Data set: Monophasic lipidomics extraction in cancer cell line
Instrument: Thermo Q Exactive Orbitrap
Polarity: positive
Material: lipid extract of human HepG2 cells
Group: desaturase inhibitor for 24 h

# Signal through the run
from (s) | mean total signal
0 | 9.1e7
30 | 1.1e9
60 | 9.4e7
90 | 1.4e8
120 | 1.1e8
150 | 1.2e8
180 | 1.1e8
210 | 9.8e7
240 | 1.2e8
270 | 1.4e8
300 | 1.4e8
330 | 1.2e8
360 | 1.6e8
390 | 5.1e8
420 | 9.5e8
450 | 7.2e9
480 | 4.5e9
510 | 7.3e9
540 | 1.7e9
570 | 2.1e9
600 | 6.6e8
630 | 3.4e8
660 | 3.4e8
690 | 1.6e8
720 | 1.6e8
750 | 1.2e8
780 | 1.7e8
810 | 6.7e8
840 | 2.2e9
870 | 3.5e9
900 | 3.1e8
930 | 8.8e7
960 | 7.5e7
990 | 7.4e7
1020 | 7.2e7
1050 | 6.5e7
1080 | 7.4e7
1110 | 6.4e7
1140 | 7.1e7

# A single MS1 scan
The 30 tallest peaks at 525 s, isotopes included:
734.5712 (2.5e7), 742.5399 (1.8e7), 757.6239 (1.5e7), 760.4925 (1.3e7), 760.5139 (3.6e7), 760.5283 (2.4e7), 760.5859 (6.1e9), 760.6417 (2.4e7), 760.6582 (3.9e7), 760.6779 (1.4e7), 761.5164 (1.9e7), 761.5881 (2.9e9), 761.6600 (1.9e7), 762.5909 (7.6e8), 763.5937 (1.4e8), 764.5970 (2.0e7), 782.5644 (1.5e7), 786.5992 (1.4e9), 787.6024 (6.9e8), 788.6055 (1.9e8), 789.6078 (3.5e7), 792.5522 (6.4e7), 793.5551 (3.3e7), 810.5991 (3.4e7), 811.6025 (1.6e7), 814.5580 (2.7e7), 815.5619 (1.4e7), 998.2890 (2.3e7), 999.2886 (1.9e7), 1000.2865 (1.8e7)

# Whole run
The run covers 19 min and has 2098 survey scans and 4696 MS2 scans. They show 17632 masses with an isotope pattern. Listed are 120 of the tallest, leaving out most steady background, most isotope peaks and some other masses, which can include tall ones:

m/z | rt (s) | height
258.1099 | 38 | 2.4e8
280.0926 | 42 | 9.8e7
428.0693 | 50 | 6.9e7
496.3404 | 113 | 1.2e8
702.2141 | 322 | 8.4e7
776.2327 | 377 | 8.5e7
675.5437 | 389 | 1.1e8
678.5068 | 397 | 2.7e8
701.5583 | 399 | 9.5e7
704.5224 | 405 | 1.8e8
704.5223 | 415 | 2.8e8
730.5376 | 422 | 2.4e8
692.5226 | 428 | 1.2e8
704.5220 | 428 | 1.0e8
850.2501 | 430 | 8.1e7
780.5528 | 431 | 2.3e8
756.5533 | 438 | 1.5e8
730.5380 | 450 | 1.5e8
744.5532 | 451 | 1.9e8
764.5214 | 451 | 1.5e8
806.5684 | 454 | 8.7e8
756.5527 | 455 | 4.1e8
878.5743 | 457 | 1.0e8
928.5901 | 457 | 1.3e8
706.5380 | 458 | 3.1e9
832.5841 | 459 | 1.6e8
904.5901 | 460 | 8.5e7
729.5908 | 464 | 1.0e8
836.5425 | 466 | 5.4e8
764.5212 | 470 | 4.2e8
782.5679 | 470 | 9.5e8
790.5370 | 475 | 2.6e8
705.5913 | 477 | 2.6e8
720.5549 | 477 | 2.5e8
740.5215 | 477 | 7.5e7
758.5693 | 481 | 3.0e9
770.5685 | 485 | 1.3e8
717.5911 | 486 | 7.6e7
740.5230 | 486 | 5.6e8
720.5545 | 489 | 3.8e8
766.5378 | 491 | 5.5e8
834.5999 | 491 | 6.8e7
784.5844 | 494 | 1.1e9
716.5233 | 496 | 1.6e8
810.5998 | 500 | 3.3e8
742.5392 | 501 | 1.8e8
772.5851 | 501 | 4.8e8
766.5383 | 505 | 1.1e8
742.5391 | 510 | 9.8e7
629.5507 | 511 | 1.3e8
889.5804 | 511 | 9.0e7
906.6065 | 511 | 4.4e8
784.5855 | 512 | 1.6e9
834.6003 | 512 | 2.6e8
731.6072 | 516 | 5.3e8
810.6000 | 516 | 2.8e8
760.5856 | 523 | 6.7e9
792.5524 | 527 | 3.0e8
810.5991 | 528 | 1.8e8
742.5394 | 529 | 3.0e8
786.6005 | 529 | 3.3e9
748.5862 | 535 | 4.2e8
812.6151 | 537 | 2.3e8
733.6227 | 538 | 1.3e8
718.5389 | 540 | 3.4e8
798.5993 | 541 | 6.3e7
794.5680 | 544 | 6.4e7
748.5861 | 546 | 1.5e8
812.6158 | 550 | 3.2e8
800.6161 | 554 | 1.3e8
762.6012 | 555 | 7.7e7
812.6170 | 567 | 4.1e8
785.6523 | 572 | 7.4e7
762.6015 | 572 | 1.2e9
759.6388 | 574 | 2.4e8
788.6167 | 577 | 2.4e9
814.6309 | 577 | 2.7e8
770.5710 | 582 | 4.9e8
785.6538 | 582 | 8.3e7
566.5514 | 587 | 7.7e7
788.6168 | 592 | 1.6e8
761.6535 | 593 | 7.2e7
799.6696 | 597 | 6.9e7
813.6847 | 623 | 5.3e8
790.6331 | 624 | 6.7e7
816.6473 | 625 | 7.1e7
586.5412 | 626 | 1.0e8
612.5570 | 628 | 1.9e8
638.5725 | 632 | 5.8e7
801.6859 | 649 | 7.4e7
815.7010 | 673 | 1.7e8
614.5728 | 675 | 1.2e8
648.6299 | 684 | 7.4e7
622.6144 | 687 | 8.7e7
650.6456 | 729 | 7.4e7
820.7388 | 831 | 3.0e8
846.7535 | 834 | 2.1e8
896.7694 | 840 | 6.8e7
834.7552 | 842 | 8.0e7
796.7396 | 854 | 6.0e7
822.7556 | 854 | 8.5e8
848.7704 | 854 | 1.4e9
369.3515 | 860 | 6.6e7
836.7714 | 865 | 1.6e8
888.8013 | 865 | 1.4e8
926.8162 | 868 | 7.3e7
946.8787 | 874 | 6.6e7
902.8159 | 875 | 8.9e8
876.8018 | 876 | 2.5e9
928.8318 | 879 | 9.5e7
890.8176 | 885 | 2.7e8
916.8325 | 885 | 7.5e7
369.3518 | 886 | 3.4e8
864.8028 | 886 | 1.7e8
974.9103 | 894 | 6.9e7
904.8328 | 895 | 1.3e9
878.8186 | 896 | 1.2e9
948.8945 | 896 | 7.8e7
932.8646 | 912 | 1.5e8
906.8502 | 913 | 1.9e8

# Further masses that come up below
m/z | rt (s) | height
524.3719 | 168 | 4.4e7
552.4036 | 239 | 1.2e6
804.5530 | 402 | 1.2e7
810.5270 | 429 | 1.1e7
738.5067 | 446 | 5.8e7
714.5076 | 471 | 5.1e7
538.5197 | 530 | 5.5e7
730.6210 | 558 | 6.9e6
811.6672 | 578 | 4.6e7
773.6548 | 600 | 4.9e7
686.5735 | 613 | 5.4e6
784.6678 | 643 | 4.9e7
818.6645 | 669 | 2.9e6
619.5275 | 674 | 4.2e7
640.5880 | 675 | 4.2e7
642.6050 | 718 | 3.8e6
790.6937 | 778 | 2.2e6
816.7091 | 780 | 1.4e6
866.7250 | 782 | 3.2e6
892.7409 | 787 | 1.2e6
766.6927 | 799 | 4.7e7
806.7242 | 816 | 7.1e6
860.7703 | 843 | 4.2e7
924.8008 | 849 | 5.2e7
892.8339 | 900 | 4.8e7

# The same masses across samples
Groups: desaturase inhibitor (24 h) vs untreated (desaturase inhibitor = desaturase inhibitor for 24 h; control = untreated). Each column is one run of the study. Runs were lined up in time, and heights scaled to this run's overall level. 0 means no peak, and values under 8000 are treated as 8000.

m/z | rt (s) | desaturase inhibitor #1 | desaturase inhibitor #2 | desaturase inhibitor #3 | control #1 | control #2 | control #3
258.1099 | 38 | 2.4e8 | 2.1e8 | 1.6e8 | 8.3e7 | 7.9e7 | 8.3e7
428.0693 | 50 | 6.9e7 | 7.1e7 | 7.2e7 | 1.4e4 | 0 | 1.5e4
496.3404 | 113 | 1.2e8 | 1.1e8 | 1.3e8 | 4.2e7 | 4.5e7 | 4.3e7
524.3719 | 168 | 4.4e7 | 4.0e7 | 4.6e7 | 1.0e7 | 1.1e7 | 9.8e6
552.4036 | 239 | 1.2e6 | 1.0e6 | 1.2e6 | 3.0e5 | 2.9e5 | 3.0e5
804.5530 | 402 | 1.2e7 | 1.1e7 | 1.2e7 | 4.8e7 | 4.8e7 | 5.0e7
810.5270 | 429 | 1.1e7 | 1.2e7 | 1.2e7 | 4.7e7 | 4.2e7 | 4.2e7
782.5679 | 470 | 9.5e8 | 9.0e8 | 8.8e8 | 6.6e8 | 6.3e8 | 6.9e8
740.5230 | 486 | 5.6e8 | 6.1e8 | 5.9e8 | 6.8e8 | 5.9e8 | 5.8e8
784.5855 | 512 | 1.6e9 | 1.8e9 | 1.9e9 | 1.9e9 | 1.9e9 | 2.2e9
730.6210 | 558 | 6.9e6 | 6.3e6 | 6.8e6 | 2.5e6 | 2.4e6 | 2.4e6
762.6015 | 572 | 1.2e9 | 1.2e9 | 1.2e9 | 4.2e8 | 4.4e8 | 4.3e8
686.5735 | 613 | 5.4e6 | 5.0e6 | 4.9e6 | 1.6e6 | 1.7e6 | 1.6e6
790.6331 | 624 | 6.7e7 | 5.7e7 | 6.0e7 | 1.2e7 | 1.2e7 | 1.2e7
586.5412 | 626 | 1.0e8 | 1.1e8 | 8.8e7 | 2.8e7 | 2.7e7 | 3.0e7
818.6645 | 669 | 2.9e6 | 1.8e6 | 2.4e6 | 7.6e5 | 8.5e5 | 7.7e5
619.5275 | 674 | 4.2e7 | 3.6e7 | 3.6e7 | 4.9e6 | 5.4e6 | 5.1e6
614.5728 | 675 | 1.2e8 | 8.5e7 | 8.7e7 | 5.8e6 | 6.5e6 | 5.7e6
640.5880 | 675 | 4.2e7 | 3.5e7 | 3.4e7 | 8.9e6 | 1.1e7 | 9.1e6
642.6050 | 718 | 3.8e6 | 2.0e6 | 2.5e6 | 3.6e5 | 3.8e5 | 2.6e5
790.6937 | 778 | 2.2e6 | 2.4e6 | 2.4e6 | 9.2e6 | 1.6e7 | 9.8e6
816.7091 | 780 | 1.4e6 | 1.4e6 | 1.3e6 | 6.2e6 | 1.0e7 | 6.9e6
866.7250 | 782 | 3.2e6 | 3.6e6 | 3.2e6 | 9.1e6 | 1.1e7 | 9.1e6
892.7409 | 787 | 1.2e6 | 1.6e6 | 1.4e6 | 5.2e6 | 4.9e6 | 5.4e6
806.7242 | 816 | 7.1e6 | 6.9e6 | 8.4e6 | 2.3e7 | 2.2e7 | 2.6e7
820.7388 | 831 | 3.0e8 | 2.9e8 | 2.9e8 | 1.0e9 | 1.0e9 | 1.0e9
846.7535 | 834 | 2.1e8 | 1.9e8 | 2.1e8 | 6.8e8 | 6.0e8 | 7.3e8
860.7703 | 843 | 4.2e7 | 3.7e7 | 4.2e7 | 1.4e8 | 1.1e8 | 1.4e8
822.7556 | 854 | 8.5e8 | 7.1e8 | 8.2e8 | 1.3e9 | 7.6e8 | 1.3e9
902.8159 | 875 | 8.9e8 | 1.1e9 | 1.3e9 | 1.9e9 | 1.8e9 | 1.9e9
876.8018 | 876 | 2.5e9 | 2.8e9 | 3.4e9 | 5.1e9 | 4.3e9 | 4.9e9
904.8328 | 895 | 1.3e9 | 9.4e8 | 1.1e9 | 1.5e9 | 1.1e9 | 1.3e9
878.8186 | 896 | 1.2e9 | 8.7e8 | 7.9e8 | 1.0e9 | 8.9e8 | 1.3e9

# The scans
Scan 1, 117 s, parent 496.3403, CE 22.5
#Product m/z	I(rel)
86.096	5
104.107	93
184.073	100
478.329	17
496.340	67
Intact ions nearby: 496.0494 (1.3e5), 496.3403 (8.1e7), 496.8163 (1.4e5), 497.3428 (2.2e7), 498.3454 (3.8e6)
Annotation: lysophosphatidylcholine; LPC 16:0; C24H50NO7P; [M+H]+.
Fragment ions: 496.340 = precursor; 478.329 = C24H49NO6P+ (loss of H2O); 184.073 = C5H15NO4P+; 104.107 = C5H14NO+; 86.096 = C5H12N+

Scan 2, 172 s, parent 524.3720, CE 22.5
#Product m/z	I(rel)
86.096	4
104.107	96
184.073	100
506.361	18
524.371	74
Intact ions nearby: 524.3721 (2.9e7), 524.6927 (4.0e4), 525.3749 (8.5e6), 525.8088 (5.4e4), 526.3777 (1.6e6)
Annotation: [M+H]+ of LPC 18:0, C26H54NO7P (rule-based lipid annotation). The spectrum gives chain length, not branching or attachment site.
Fragment ions: 524.371 = precursor; 506.361 = C26H53NO6P+ (loss of H2O); 184.073 = C5H15NO4P+; 104.107 = C5H14NO+

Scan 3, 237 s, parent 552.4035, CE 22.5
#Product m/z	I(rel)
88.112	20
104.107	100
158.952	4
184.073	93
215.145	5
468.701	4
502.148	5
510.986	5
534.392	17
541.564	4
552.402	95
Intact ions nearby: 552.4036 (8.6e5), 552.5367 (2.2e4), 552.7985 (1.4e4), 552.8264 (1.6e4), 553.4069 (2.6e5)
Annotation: [M+H]+ of LPC 20:0, C28H58NO7P (rule-based lipid annotation).
Fragment ions: 552.402 = precursor; 534.392 = C28H57NO6P+ (loss of H2O); 184.073 = C5H15NO4P+; 104.107 = C5H14NO+; 88.112 = C5H14N+

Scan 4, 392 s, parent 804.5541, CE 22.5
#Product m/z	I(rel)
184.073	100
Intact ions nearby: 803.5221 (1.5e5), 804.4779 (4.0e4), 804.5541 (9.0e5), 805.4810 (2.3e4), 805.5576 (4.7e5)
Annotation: phosphatidylcholine; PC 38:7; C46H78NO8P; [M+H]+.
Fragment ions: 184.073 = C5H15NO4P+

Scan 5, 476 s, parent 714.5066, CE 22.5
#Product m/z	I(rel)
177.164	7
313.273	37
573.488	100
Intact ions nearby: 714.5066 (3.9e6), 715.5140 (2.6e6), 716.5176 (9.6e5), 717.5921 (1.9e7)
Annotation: Level 3: PE 34:3 | C39H72NO8P | [M+H]+.
Fragment ions: 573.488 = C37H65O4+; 313.273 = C19H37O3+; 177.164 = C13H21+

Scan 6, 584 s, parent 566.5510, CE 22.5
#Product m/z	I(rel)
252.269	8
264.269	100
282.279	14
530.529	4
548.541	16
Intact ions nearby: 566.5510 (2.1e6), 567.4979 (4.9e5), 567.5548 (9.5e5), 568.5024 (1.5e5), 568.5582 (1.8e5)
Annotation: Lipid: Cer 18:1;O2/18:0 (C36H71NO3, [M+H]+).
Fragment ions: 548.541 = C36H70NO2+ (loss of H2O); 530.529 = C36H68NO+ (loss of 2 H2O); 282.279 = C18H36NO+; 264.269 = C18H34N+; 252.269 = C17H34N+

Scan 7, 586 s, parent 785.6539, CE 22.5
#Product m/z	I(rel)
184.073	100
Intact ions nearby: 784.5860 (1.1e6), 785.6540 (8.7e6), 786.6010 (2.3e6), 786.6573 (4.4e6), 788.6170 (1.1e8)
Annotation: Likely the lipid SM 40:2;O2 (C45H89N2O6P, [M+H]+).
Fragment ions: 184.073 = C5H15NO4P+

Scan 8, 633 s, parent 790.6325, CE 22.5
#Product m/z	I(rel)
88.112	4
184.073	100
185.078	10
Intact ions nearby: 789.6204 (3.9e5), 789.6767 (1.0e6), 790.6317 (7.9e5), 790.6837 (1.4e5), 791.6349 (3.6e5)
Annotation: phosphatidylcholine; PC 36:0; C44H88NO8P; [M+H]+. Sum composition; the individual chains are not resolved.
Fragment ions: 184.073 = C5H15NO4P+

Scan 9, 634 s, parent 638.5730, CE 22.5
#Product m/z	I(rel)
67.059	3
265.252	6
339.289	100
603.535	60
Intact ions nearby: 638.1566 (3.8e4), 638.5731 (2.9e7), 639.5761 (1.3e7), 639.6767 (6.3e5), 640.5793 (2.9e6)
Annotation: Lipid: DG 18:1_18:1 (C39H72O5, [M+NH4]+).
Fragment ions: 603.535 = C39H71O4+ (loss of H2O + NH3); 339.289 = C21H39O3+; 265.252 = C18H33O+

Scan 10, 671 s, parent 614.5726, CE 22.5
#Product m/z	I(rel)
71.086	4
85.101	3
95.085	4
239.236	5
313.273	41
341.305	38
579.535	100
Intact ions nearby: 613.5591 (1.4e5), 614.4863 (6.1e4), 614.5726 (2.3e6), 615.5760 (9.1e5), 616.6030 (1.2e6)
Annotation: [M+NH4]+ of DG 16:0_18:0, C37H72O5 (rule-based lipid annotation).
Fragment ions: 579.535 = C37H71O4+ (loss of H2O + NH3); 341.305 = C21H41O3+; 313.273 = C19H37O3+; 239.236 = C16H31O+

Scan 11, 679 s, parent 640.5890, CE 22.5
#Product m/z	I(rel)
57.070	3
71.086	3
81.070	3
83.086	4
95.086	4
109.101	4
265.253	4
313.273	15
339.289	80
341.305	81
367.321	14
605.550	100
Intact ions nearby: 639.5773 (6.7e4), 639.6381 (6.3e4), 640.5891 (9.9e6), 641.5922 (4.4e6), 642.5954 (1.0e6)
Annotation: Lipid: DG 18:0_18:1 (C39H74O5, [M+NH4]+).
Fragment ions: 605.550 = C39H73O4+ (loss of H2O + NH3); 367.321 = C23H43O3+; 341.305 = C21H41O3+; 339.289 = C21H39O3+; 313.273 = C19H37O3+

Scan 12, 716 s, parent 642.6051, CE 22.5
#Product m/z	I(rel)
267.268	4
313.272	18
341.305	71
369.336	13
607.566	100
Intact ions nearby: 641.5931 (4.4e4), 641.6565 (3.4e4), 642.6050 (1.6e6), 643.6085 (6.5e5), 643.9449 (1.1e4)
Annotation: Lipid: DG 18:0_18:0 (C39H76O5, [M+NH4]+).
Fragment ions: 607.566 = C39H75O4+ (loss of H2O + NH3); 369.336 = C23H45O3+; 341.305 = C21H41O3+; 313.272 = C19H37O3+; 267.268 = C18H35O+

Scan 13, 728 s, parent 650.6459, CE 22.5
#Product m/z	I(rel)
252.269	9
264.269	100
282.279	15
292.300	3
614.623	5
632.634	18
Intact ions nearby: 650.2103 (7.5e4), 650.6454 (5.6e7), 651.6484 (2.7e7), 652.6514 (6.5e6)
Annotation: Fragments are those of a ceramide. Mass fits Cer 18:1;O2/24:0, C42H83NO3, as [M+H]+.
Fragment ions: 632.634 = C42H82NO2+ (loss of H2O); 614.623 = C42H80NO+ (loss of 2 H2O); 282.279 = C18H36NO+; 264.269 = C18H34N+; 252.269 = C17H34N+

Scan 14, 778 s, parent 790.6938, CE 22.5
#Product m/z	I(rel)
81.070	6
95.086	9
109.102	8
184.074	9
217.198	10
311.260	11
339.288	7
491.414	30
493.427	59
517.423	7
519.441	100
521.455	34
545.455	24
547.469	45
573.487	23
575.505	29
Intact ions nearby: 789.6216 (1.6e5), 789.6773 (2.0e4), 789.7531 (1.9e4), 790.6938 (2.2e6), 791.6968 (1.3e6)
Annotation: Level 3: TG 46:3 | C49H88O6 | [M+NH4]+.
Fragment ions: 575.505 = C37H67O4+; 573.487 = C37H65O4+; 547.469 = C35H63O4+; 545.455 = C35H61O4+; 521.455 = C33H61O4+; 519.441 = C33H59O4+; 517.423 = C33H57O4+; 493.427 = C31H57O4+; 339.288 = C21H39O3+; 311.260 = C22H33N+•; 109.102 = C8H13+; 95.086 = C7H11+; 81.070 = C6H9+

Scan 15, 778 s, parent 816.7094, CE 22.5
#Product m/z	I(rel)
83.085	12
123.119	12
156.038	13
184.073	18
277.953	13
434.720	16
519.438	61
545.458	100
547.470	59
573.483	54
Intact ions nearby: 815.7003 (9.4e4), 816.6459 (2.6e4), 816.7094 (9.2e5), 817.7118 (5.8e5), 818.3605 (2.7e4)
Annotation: Level 3: TG 48:4 | C51H90O6 | [M+NH4]+.
Fragment ions: 547.470 = C35H63O4+; 545.458 = C35H61O4+; 519.438 = C33H59O4+; 83.085 = C6H11+

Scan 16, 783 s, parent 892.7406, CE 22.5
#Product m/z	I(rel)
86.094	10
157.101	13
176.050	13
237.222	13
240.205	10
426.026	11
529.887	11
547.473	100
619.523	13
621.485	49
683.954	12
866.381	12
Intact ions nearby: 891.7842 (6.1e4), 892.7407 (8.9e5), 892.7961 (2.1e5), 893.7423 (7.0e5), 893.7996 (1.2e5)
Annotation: triacylglycerol; TG 54:8; C57H94O6; [M+NH4]+.
Fragment ions: 621.485 = C41H65O4+; 547.473 = C35H63O4+; 237.222 = C16H29O+; 157.101 = C12H13+

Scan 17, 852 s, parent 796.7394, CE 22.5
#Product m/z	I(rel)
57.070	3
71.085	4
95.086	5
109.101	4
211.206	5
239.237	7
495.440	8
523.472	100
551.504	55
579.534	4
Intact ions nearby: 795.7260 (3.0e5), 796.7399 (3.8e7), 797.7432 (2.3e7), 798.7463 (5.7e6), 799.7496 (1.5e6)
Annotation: Lipid: TG 46:0 (C49H94O6, [M+NH4]+). Sum composition; the individual chains are not resolved.
Fragment ions: 551.504 = C35H67O4+; 523.472 = C33H63O4+; 495.440 = C31H59O4+; 239.237 = C16H31O+; 211.206 = C14H27O+; 109.101 = C8H13+; 95.086 = C7H11+; 71.085 = C5H11+

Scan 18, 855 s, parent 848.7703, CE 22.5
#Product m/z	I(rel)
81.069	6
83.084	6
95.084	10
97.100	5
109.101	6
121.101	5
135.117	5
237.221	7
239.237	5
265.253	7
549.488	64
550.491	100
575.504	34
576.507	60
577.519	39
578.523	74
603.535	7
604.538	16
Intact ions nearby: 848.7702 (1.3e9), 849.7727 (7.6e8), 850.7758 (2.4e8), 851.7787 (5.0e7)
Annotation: Level 3: TG 50:2 | C53H98O6 | [M+NH4]+.
Fragment ions: 603.535 = C39H71O4+; 577.519 = C37H69O4+; 575.504 = C37H67O4+; 549.488 = C35H65O4+; 265.253 = C18H33O+; 239.237 = C16H31O+; 237.221 = C16H29O+; 135.117 = C10H15+; 121.101 = C9H13+; 109.101 = C8H13+

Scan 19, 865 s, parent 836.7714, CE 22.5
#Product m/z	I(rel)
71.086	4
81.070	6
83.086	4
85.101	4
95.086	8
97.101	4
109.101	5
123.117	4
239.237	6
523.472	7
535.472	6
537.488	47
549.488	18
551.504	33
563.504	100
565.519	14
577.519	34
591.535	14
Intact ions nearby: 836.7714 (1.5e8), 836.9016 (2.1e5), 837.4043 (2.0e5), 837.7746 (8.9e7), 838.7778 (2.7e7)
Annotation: [M+NH4]+ of TG 49:1, C52H98O6 (rule-based lipid annotation). Only the total of carbons and double bonds is known.
Fragment ions: 591.535 = C38H71O4+; 577.519 = C37H69O4+; 565.519 = C36H69O4+; 563.504 = C36H67O4+; 551.504 = C35H67O4+; 549.488 = C35H65O4+; 537.488 = C34H65O4+; 535.472 = C34H63O4+; 523.472 = C33H63O4+; 239.237 = C16H31O+; 109.101 = C8H13+; 95.086 = C7H11+; 83.086 = C6H11+; 81.070 = C6H9+; 71.086 = C5H11+

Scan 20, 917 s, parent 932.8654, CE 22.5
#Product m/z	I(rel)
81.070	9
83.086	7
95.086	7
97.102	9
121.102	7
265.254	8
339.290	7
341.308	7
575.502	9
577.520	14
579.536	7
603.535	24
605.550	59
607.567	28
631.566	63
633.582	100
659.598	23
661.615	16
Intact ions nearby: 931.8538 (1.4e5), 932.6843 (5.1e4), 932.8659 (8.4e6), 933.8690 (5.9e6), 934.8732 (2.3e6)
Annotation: Lipid: TG 56:2 (C59H110O6, [M+NH4]+).
Fragment ions: 661.615 = C43H81O4+; 659.598 = C43H79O4+; 633.582 = C41H77O4+; 631.566 = C41H75O4+; 607.567 = C39H75O4+; 605.550 = C39H73O4+; 603.535 = C39H71O4+; 579.536 = C37H71O4+; 577.520 = C37H69O4+; 575.502 = C37H67O4+; 339.290 = C21H39O3+; 265.254 = C18H33O+; 121.102 = C9H13+; 97.102 = C7H13+; 95.086 = C7H11+; 83.086 = C6H11+; 81.070 = C6H9+

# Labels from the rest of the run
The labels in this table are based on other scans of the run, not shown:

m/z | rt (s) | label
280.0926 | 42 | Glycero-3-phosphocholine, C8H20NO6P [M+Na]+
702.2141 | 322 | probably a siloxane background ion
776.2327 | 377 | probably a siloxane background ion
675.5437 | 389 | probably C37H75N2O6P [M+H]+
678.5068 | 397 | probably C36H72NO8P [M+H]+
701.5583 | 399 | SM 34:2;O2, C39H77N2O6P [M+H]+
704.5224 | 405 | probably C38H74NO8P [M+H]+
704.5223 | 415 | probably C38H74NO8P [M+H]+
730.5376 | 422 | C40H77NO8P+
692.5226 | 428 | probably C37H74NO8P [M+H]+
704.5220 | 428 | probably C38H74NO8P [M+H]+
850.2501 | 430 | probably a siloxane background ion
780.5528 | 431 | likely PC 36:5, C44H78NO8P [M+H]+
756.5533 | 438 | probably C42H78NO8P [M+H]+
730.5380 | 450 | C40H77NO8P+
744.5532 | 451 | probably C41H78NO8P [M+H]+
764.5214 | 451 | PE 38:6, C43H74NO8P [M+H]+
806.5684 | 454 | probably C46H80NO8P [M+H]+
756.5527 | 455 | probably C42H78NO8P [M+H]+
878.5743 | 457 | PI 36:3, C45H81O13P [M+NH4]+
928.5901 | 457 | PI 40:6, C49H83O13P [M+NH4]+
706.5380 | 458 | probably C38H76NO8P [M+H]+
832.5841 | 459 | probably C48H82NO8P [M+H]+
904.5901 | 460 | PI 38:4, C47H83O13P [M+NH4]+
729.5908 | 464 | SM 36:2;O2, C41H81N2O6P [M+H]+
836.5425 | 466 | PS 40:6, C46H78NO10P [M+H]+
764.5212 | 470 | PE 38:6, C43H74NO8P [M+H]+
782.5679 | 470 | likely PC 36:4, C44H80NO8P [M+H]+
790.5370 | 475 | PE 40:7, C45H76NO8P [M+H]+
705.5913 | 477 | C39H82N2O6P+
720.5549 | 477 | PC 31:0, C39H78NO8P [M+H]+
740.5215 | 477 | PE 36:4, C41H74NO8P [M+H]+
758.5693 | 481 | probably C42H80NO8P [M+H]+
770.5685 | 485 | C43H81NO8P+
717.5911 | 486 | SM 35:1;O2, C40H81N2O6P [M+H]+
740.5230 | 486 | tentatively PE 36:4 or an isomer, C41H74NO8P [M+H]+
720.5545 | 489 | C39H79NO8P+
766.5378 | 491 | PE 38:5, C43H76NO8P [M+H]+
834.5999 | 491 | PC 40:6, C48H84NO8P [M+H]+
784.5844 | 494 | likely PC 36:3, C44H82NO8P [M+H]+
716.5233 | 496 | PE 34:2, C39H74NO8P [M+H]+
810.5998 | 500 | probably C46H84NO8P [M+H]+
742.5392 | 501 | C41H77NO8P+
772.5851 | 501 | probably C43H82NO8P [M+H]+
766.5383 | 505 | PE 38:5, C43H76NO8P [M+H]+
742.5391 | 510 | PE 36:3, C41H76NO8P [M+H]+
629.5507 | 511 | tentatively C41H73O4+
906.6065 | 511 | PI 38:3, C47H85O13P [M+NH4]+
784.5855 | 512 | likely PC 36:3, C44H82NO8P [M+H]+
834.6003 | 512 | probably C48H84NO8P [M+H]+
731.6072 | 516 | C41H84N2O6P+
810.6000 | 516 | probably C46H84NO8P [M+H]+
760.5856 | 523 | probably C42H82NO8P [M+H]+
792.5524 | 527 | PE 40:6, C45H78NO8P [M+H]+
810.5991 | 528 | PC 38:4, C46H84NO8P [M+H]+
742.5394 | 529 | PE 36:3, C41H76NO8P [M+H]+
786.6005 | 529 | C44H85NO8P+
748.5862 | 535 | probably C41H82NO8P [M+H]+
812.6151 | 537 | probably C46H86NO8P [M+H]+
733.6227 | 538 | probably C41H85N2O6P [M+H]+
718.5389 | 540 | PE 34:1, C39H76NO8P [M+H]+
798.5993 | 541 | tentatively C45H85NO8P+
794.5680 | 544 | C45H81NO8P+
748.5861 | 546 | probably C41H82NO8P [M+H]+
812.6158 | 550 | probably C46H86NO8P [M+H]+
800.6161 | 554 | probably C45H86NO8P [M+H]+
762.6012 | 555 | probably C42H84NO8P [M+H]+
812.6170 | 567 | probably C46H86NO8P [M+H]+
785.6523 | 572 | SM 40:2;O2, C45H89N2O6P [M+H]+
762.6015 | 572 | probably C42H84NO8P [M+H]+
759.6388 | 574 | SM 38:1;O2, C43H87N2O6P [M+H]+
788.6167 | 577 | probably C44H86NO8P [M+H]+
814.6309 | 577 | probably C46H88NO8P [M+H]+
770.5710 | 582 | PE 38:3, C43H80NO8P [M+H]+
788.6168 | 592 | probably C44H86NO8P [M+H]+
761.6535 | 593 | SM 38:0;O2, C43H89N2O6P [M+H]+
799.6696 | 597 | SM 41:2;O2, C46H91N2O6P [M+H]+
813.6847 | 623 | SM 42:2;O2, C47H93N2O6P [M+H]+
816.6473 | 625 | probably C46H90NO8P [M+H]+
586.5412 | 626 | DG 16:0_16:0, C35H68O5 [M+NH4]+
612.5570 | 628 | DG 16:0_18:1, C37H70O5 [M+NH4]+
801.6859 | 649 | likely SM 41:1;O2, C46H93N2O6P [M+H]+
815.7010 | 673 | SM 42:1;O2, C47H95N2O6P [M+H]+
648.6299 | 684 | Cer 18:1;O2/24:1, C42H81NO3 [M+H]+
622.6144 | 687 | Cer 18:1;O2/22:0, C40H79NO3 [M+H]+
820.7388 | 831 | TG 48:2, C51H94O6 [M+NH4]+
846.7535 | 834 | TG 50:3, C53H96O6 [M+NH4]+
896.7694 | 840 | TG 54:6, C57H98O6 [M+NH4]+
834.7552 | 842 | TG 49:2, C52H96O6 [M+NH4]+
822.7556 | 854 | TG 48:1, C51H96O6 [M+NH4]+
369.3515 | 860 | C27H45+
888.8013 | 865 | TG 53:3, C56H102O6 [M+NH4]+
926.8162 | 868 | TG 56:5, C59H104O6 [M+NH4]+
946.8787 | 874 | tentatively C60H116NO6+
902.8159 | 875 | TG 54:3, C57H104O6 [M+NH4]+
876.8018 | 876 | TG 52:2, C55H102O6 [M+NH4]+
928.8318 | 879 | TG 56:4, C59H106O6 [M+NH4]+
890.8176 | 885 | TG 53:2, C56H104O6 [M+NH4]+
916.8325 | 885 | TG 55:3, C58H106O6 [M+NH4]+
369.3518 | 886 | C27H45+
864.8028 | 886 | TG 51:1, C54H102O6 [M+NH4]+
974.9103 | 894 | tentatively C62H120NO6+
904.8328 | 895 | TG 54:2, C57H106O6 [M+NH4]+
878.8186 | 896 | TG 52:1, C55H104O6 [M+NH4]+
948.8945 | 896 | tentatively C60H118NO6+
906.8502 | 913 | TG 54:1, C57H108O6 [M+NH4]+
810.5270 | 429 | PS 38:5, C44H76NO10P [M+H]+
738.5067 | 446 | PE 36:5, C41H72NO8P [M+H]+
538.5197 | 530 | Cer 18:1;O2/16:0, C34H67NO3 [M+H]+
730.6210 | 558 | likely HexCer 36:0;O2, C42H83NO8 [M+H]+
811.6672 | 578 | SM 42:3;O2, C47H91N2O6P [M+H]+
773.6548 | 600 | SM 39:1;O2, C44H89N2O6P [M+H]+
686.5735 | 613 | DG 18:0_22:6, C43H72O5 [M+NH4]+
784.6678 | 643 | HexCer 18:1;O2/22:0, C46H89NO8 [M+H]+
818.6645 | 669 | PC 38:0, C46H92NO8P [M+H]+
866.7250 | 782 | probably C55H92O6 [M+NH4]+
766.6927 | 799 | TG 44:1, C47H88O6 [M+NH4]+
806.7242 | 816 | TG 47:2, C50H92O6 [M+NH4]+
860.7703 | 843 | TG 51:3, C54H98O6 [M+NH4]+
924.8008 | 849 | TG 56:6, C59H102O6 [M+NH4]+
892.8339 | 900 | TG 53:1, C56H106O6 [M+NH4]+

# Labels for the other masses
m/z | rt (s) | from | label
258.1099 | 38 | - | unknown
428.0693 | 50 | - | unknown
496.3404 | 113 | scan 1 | LPC 16:0, C24H50NO7P [M+H]+
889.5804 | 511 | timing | probably [M+H]+ of the molecule that gives 906.6065 (PI 38:3)
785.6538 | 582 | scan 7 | likely SM 40:2;O2, C45H89N2O6P [M+H]+
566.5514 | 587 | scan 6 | Cer 18:1;O2/18:0, C36H71NO3 [M+H]+
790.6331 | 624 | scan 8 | PC 36:0, C44H88NO8P [M+H]+
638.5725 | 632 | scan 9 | DG 18:1_18:1, C39H72O5 [M+NH4]+
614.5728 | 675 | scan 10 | DG 16:0_18:0, C37H72O5 [M+NH4]+
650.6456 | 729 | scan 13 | Cer 18:1;O2/24:0, C42H83NO3 [M+H]+
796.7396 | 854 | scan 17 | TG 46:0, C49H94O6 [M+NH4]+
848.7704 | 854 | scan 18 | TG 50:2, C53H98O6 [M+NH4]+
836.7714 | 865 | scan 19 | TG 49:1, C52H98O6 [M+NH4]+
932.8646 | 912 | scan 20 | TG 56:2, C59H110O6 [M+NH4]+
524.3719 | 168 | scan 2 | LPC 18:0, C26H54NO7P [M+H]+
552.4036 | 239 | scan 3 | LPC 20:0, C28H58NO7P [M+H]+
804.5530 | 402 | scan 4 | PC 38:7, C46H78NO8P [M+H]+
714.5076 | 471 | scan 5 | PE 34:3, C39H72NO8P [M+H]+
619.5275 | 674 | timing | probably [M+Na]+ of the molecule that gives 614.5728 (DG 16:0_18:0)
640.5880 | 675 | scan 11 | DG 18:0_18:1, C39H74O5 [M+NH4]+
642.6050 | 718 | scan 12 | DG 18:0_18:0, C39H76O5 [M+NH4]+
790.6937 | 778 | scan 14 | TG 46:3, C49H88O6 [M+NH4]+
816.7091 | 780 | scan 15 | TG 48:4, C51H90O6 [M+NH4]+
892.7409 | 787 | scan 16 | TG 54:8, C57H94O6 [M+NH4]+

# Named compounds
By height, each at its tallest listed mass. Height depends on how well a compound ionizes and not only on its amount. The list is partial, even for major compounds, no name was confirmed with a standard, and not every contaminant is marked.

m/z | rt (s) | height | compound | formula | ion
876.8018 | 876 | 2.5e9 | TG 52:2 | C55H102O6 | [M+NH4]+
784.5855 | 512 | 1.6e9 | likely PC 36:3 | C44H82NO8P | [M+H]+
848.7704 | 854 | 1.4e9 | TG 50:2 | C53H98O6 | [M+NH4]+
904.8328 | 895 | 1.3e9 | TG 54:2 | C57H106O6 | [M+NH4]+
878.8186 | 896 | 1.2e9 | TG 52:1 | C55H104O6 | [M+NH4]+
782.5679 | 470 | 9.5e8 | likely PC 36:4 | C44H80NO8P | [M+H]+
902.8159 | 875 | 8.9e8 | TG 54:3 | C57H104O6 | [M+NH4]+
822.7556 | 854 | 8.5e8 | TG 48:1 | C51H96O6 | [M+NH4]+
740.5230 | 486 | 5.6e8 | tentatively PE 36:4 or an isomer | C41H74NO8P | [M+H]+
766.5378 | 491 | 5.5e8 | PE 38:5 | C43H76NO8P | [M+H]+
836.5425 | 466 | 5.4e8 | PS 40:6 | C46H78NO10P | [M+H]+
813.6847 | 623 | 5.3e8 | SM 42:2;O2 | C47H93N2O6P | [M+H]+
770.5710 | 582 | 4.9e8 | PE 38:3 | C43H80NO8P | [M+H]+
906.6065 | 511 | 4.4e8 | PI 38:3 | C47H85O13P | [M+NH4]+
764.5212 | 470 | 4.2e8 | PE 38:6 | C43H74NO8P | [M+H]+
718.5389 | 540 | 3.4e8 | PE 34:1 | C39H76NO8P | [M+H]+
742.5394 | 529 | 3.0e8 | PE 36:3 | C41H76NO8P | [M+H]+
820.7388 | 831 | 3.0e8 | TG 48:2 | C51H94O6 | [M+NH4]+
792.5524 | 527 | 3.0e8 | PE 40:6 | C45H78NO8P | [M+H]+
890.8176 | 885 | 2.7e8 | TG 53:2 | C56H104O6 | [M+NH4]+
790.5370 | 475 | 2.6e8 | PE 40:7 | C45H76NO8P | [M+H]+
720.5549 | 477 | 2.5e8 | PC 31:0 | C39H78NO8P | [M+H]+
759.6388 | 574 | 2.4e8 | SM 38:1;O2 | C43H87N2O6P | [M+H]+
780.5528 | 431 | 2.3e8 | likely PC 36:5 | C44H78NO8P | [M+H]+
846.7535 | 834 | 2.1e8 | TG 50:3 | C53H96O6 | [M+NH4]+
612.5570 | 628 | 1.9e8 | DG 16:0_18:1 | C37H70O5 | [M+NH4]+
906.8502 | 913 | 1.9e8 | TG 54:1 | C57H108O6 | [M+NH4]+
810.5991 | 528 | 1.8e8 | PC 38:4 | C46H84NO8P | [M+H]+
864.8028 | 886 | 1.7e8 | TG 51:1 | C54H102O6 | [M+NH4]+
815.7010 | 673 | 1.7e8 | SM 42:1;O2 | C47H95N2O6P | [M+H]+
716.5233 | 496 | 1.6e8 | PE 34:2 | C39H74NO8P | [M+H]+
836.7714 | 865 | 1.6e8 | TG 49:1 | C52H98O6 | [M+NH4]+
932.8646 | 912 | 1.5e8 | TG 56:2 | C59H110O6 | [M+NH4]+
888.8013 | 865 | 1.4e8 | TG 53:3 | C56H102O6 | [M+NH4]+
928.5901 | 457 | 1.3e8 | PI 40:6 | C49H83O13P | [M+NH4]+
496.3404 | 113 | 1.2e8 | LPC 16:0 | C24H50NO7P | [M+H]+
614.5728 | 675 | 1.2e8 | DG 16:0_18:0 | C37H72O5 | [M+NH4]+
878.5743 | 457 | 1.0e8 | PI 36:3 | C45H81O13P | [M+NH4]+
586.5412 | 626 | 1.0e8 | DG 16:0_16:0 | C35H68O5 | [M+NH4]+
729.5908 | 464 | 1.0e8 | SM 36:2;O2 | C41H81N2O6P | [M+H]+
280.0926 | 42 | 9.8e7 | Glycero-3-phosphocholine | C8H20NO6P | [M+Na]+
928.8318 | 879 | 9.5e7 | TG 56:4 | C59H106O6 | [M+NH4]+
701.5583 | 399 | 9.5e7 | SM 34:2;O2 | C39H77N2O6P | [M+H]+
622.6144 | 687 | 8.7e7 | Cer 18:1;O2/22:0 | C40H79NO3 | [M+H]+
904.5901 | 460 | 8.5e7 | PI 38:4 | C47H83O13P | [M+NH4]+
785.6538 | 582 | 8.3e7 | likely SM 40:2;O2 | C45H89N2O6P | [M+H]+
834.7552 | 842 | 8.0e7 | TG 49:2 | C52H96O6 | [M+NH4]+
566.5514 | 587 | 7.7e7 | Cer 18:1;O2/18:0 | C36H71NO3 | [M+H]+
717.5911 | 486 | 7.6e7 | SM 35:1;O2 | C40H81N2O6P | [M+H]+
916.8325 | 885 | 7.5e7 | TG 55:3 | C58H106O6 | [M+NH4]+
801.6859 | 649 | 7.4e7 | likely SM 41:1;O2 | C46H93N2O6P | [M+H]+
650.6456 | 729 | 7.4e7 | Cer 18:1;O2/24:0 | C42H83NO3 | [M+H]+
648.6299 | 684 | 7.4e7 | Cer 18:1;O2/24:1 | C42H81NO3 | [M+H]+
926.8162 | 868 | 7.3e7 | TG 56:5 | C59H104O6 | [M+NH4]+
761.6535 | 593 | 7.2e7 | SM 38:0;O2 | C43H89N2O6P | [M+H]+
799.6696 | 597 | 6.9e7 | SM 41:2;O2 | C46H91N2O6P | [M+H]+
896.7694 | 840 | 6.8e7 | TG 54:6 | C57H98O6 | [M+NH4]+
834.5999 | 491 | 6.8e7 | PC 40:6 | C48H84NO8P | [M+H]+
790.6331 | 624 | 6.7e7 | PC 36:0 | C44H88NO8P | [M+H]+
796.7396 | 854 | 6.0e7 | TG 46:0 | C49H94O6 | [M+NH4]+
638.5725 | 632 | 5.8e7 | DG 18:1_18:1 | C39H72O5 | [M+NH4]+
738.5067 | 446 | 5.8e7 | PE 36:5 | C41H72NO8P | [M+H]+
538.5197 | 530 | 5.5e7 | Cer 18:1;O2/16:0 | C34H67NO3 | [M+H]+
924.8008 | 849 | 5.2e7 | TG 56:6 | C59H102O6 | [M+NH4]+
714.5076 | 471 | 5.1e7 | PE 34:3 | C39H72NO8P | [M+H]+
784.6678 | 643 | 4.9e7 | HexCer 18:1;O2/22:0 | C46H89NO8 | [M+H]+
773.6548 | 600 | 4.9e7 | SM 39:1;O2 | C44H89N2O6P | [M+H]+
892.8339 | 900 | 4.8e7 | TG 53:1 | C56H106O6 | [M+NH4]+
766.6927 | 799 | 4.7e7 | TG 44:1 | C47H88O6 | [M+NH4]+
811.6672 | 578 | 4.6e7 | SM 42:3;O2 | C47H91N2O6P | [M+H]+

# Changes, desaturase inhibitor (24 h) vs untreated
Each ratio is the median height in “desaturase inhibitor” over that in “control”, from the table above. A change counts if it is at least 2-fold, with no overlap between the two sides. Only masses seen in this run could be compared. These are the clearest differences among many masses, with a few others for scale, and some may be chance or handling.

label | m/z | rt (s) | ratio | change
unknown | 428.0693 | 50 | 5100 | more in desaturase inhibitor
DG 16:0_18:0, C37H72O5 [M+NH4]+ | 614.5728 | 675 | 15 | more in desaturase inhibitor
probably [M+Na]+ of the molecule that gives 614.5728 (DG 16:0_18:0) | 619.5275 | 674 | 7.1 | more in desaturase inhibitor
DG 18:0_18:0, C39H76O5 [M+NH4]+ | 642.6050 | 718 | 6.9 | more in desaturase inhibitor
PC 36:0, C44H88NO8P [M+H]+ | 790.6331 | 624 | 5 | more in desaturase inhibitor
LPC 18:0, C26H54NO7P [M+H]+ | 524.3719 | 168 | 4.4 | more in desaturase inhibitor
LPC 20:0, C28H58NO7P [M+H]+ | 552.4036 | 239 | 4 | more in desaturase inhibitor
DG 18:0_18:1, C39H74O5 [M+NH4]+ | 640.5880 | 675 | 3.8 | more in desaturase inhibitor
DG 16:0_16:0, C35H68O5 [M+NH4]+ | 586.5412 | 626 | 3.6 | more in desaturase inhibitor
DG 18:0_22:6, C43H72O5 [M+NH4]+ | 686.5735 | 613 | 3.1 | more in desaturase inhibitor
PC 38:0, C46H92NO8P [M+H]+ | 818.6645 | 669 | 3.1 | more in desaturase inhibitor
likely HexCer 36:0;O2, C42H83NO8 [M+H]+ | 730.6210 | 558 | 2.8 | more in desaturase inhibitor
LPC 16:0, C24H50NO7P [M+H]+ | 496.3404 | 113 | 2.8 | more in desaturase inhibitor
probably C42H84NO8P [M+H]+ | 762.6015 | 572 | 2.8 | more in desaturase inhibitor
unknown | 258.1099 | 38 | 2.5 | more in desaturase inhibitor
likely PC 36:4, C44H80NO8P [M+H]+ | 782.5679 | 470 | 1.4 | not clearly different
tentatively PE 36:4 or an isomer, C41H74NO8P [M+H]+ | 740.5230 | 486 | 1 | not clearly different
likely PC 36:3, C44H82NO8P [M+H]+ | 784.5855 | 512 | 0.95 | not clearly different
TG 52:1, C55H104O6 [M+NH4]+ | 878.8186 | 896 | 0.87 | not clearly different
TG 54:2, C57H106O6 [M+NH4]+ | 904.8328 | 895 | 0.85 | not clearly different
TG 48:1, C51H96O6 [M+NH4]+ | 822.7556 | 854 | 0.63 | not clearly different
TG 54:3, C57H104O6 [M+NH4]+ | 902.8159 | 875 | 0.58 | not clearly different
TG 52:2, C55H102O6 [M+NH4]+ | 876.8018 | 876 | 0.57 | not clearly different
probably C55H92O6 [M+NH4]+ | 866.7250 | 782 | 0.35 | less in desaturase inhibitor
TG 50:3, C53H96O6 [M+NH4]+ | 846.7535 | 834 | 0.31 | less in desaturase inhibitor
TG 47:2, C50H92O6 [M+NH4]+ | 806.7242 | 816 | 0.31 | less in desaturase inhibitor
TG 51:3, C54H98O6 [M+NH4]+ | 860.7703 | 843 | 0.3 | less in desaturase inhibitor
TG 48:2, C51H94O6 [M+NH4]+ | 820.7388 | 831 | 0.29 | less in desaturase inhibitor
PS 38:5, C44H76NO10P [M+H]+ | 810.5270 | 429 | 0.29 | less in desaturase inhibitor
TG 54:8, C57H94O6 [M+NH4]+ | 892.7409 | 787 | 0.27 | less in desaturase inhibitor
PC 38:7, C46H78NO8P [M+H]+ | 804.5530 | 402 | 0.25 | less in desaturase inhibitor
TG 46:3, C49H88O6 [M+NH4]+ | 790.6937 | 778 | 0.24 | less in desaturase inhibitor
TG 48:4, C51H90O6 [M+NH4]+ | 816.7091 | 780 | 0.2 | less in desaturase inhibitor

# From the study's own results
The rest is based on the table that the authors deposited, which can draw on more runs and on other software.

Lipidome of human HepG2 cells treated with a desaturase inhibitor for 24 h versus untreated cells

HepG2 is a human hepatocellular carcinoma cell line widely used as a model of liver lipid metabolism. The cells were exposed to a fatty acid desaturase inhibitor for 24 hours, and their lipids were extracted in a single-phase solvent and profiled by reversed-phase LC-MS in positive ion mode. Desaturases insert double bonds into fatty acyl chains, for example turning palmitate (16:0) and stearate (18:0) into their monounsaturated forms, so blocking them affects the saturation of membrane and storage lipids.

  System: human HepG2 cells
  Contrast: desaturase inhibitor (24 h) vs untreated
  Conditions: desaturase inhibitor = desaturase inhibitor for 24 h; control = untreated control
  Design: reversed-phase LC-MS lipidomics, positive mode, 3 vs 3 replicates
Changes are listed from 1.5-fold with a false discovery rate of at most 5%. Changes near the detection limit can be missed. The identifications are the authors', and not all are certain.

Of 439 compounds compared, 3 were higher and 1 lower in “desaturase inhibitor” than in “control”.

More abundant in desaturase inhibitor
  PG 18:0_18:0 | 3.1-fold
  PG 16:0_18:0 | 2.9-fold
  PG 32:0 | 1.9-fold

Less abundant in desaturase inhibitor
  PS 16:0_16:0 | 2-fold

Most of the species that rise are fully saturated, chiefly phosphatidylglycerols carrying palmitate and stearate, which fits reduced conversion of saturated fatty acids to unsaturated ones. A fully saturated phosphatidylserine, PS 16:0_16:0, moves the opposite way.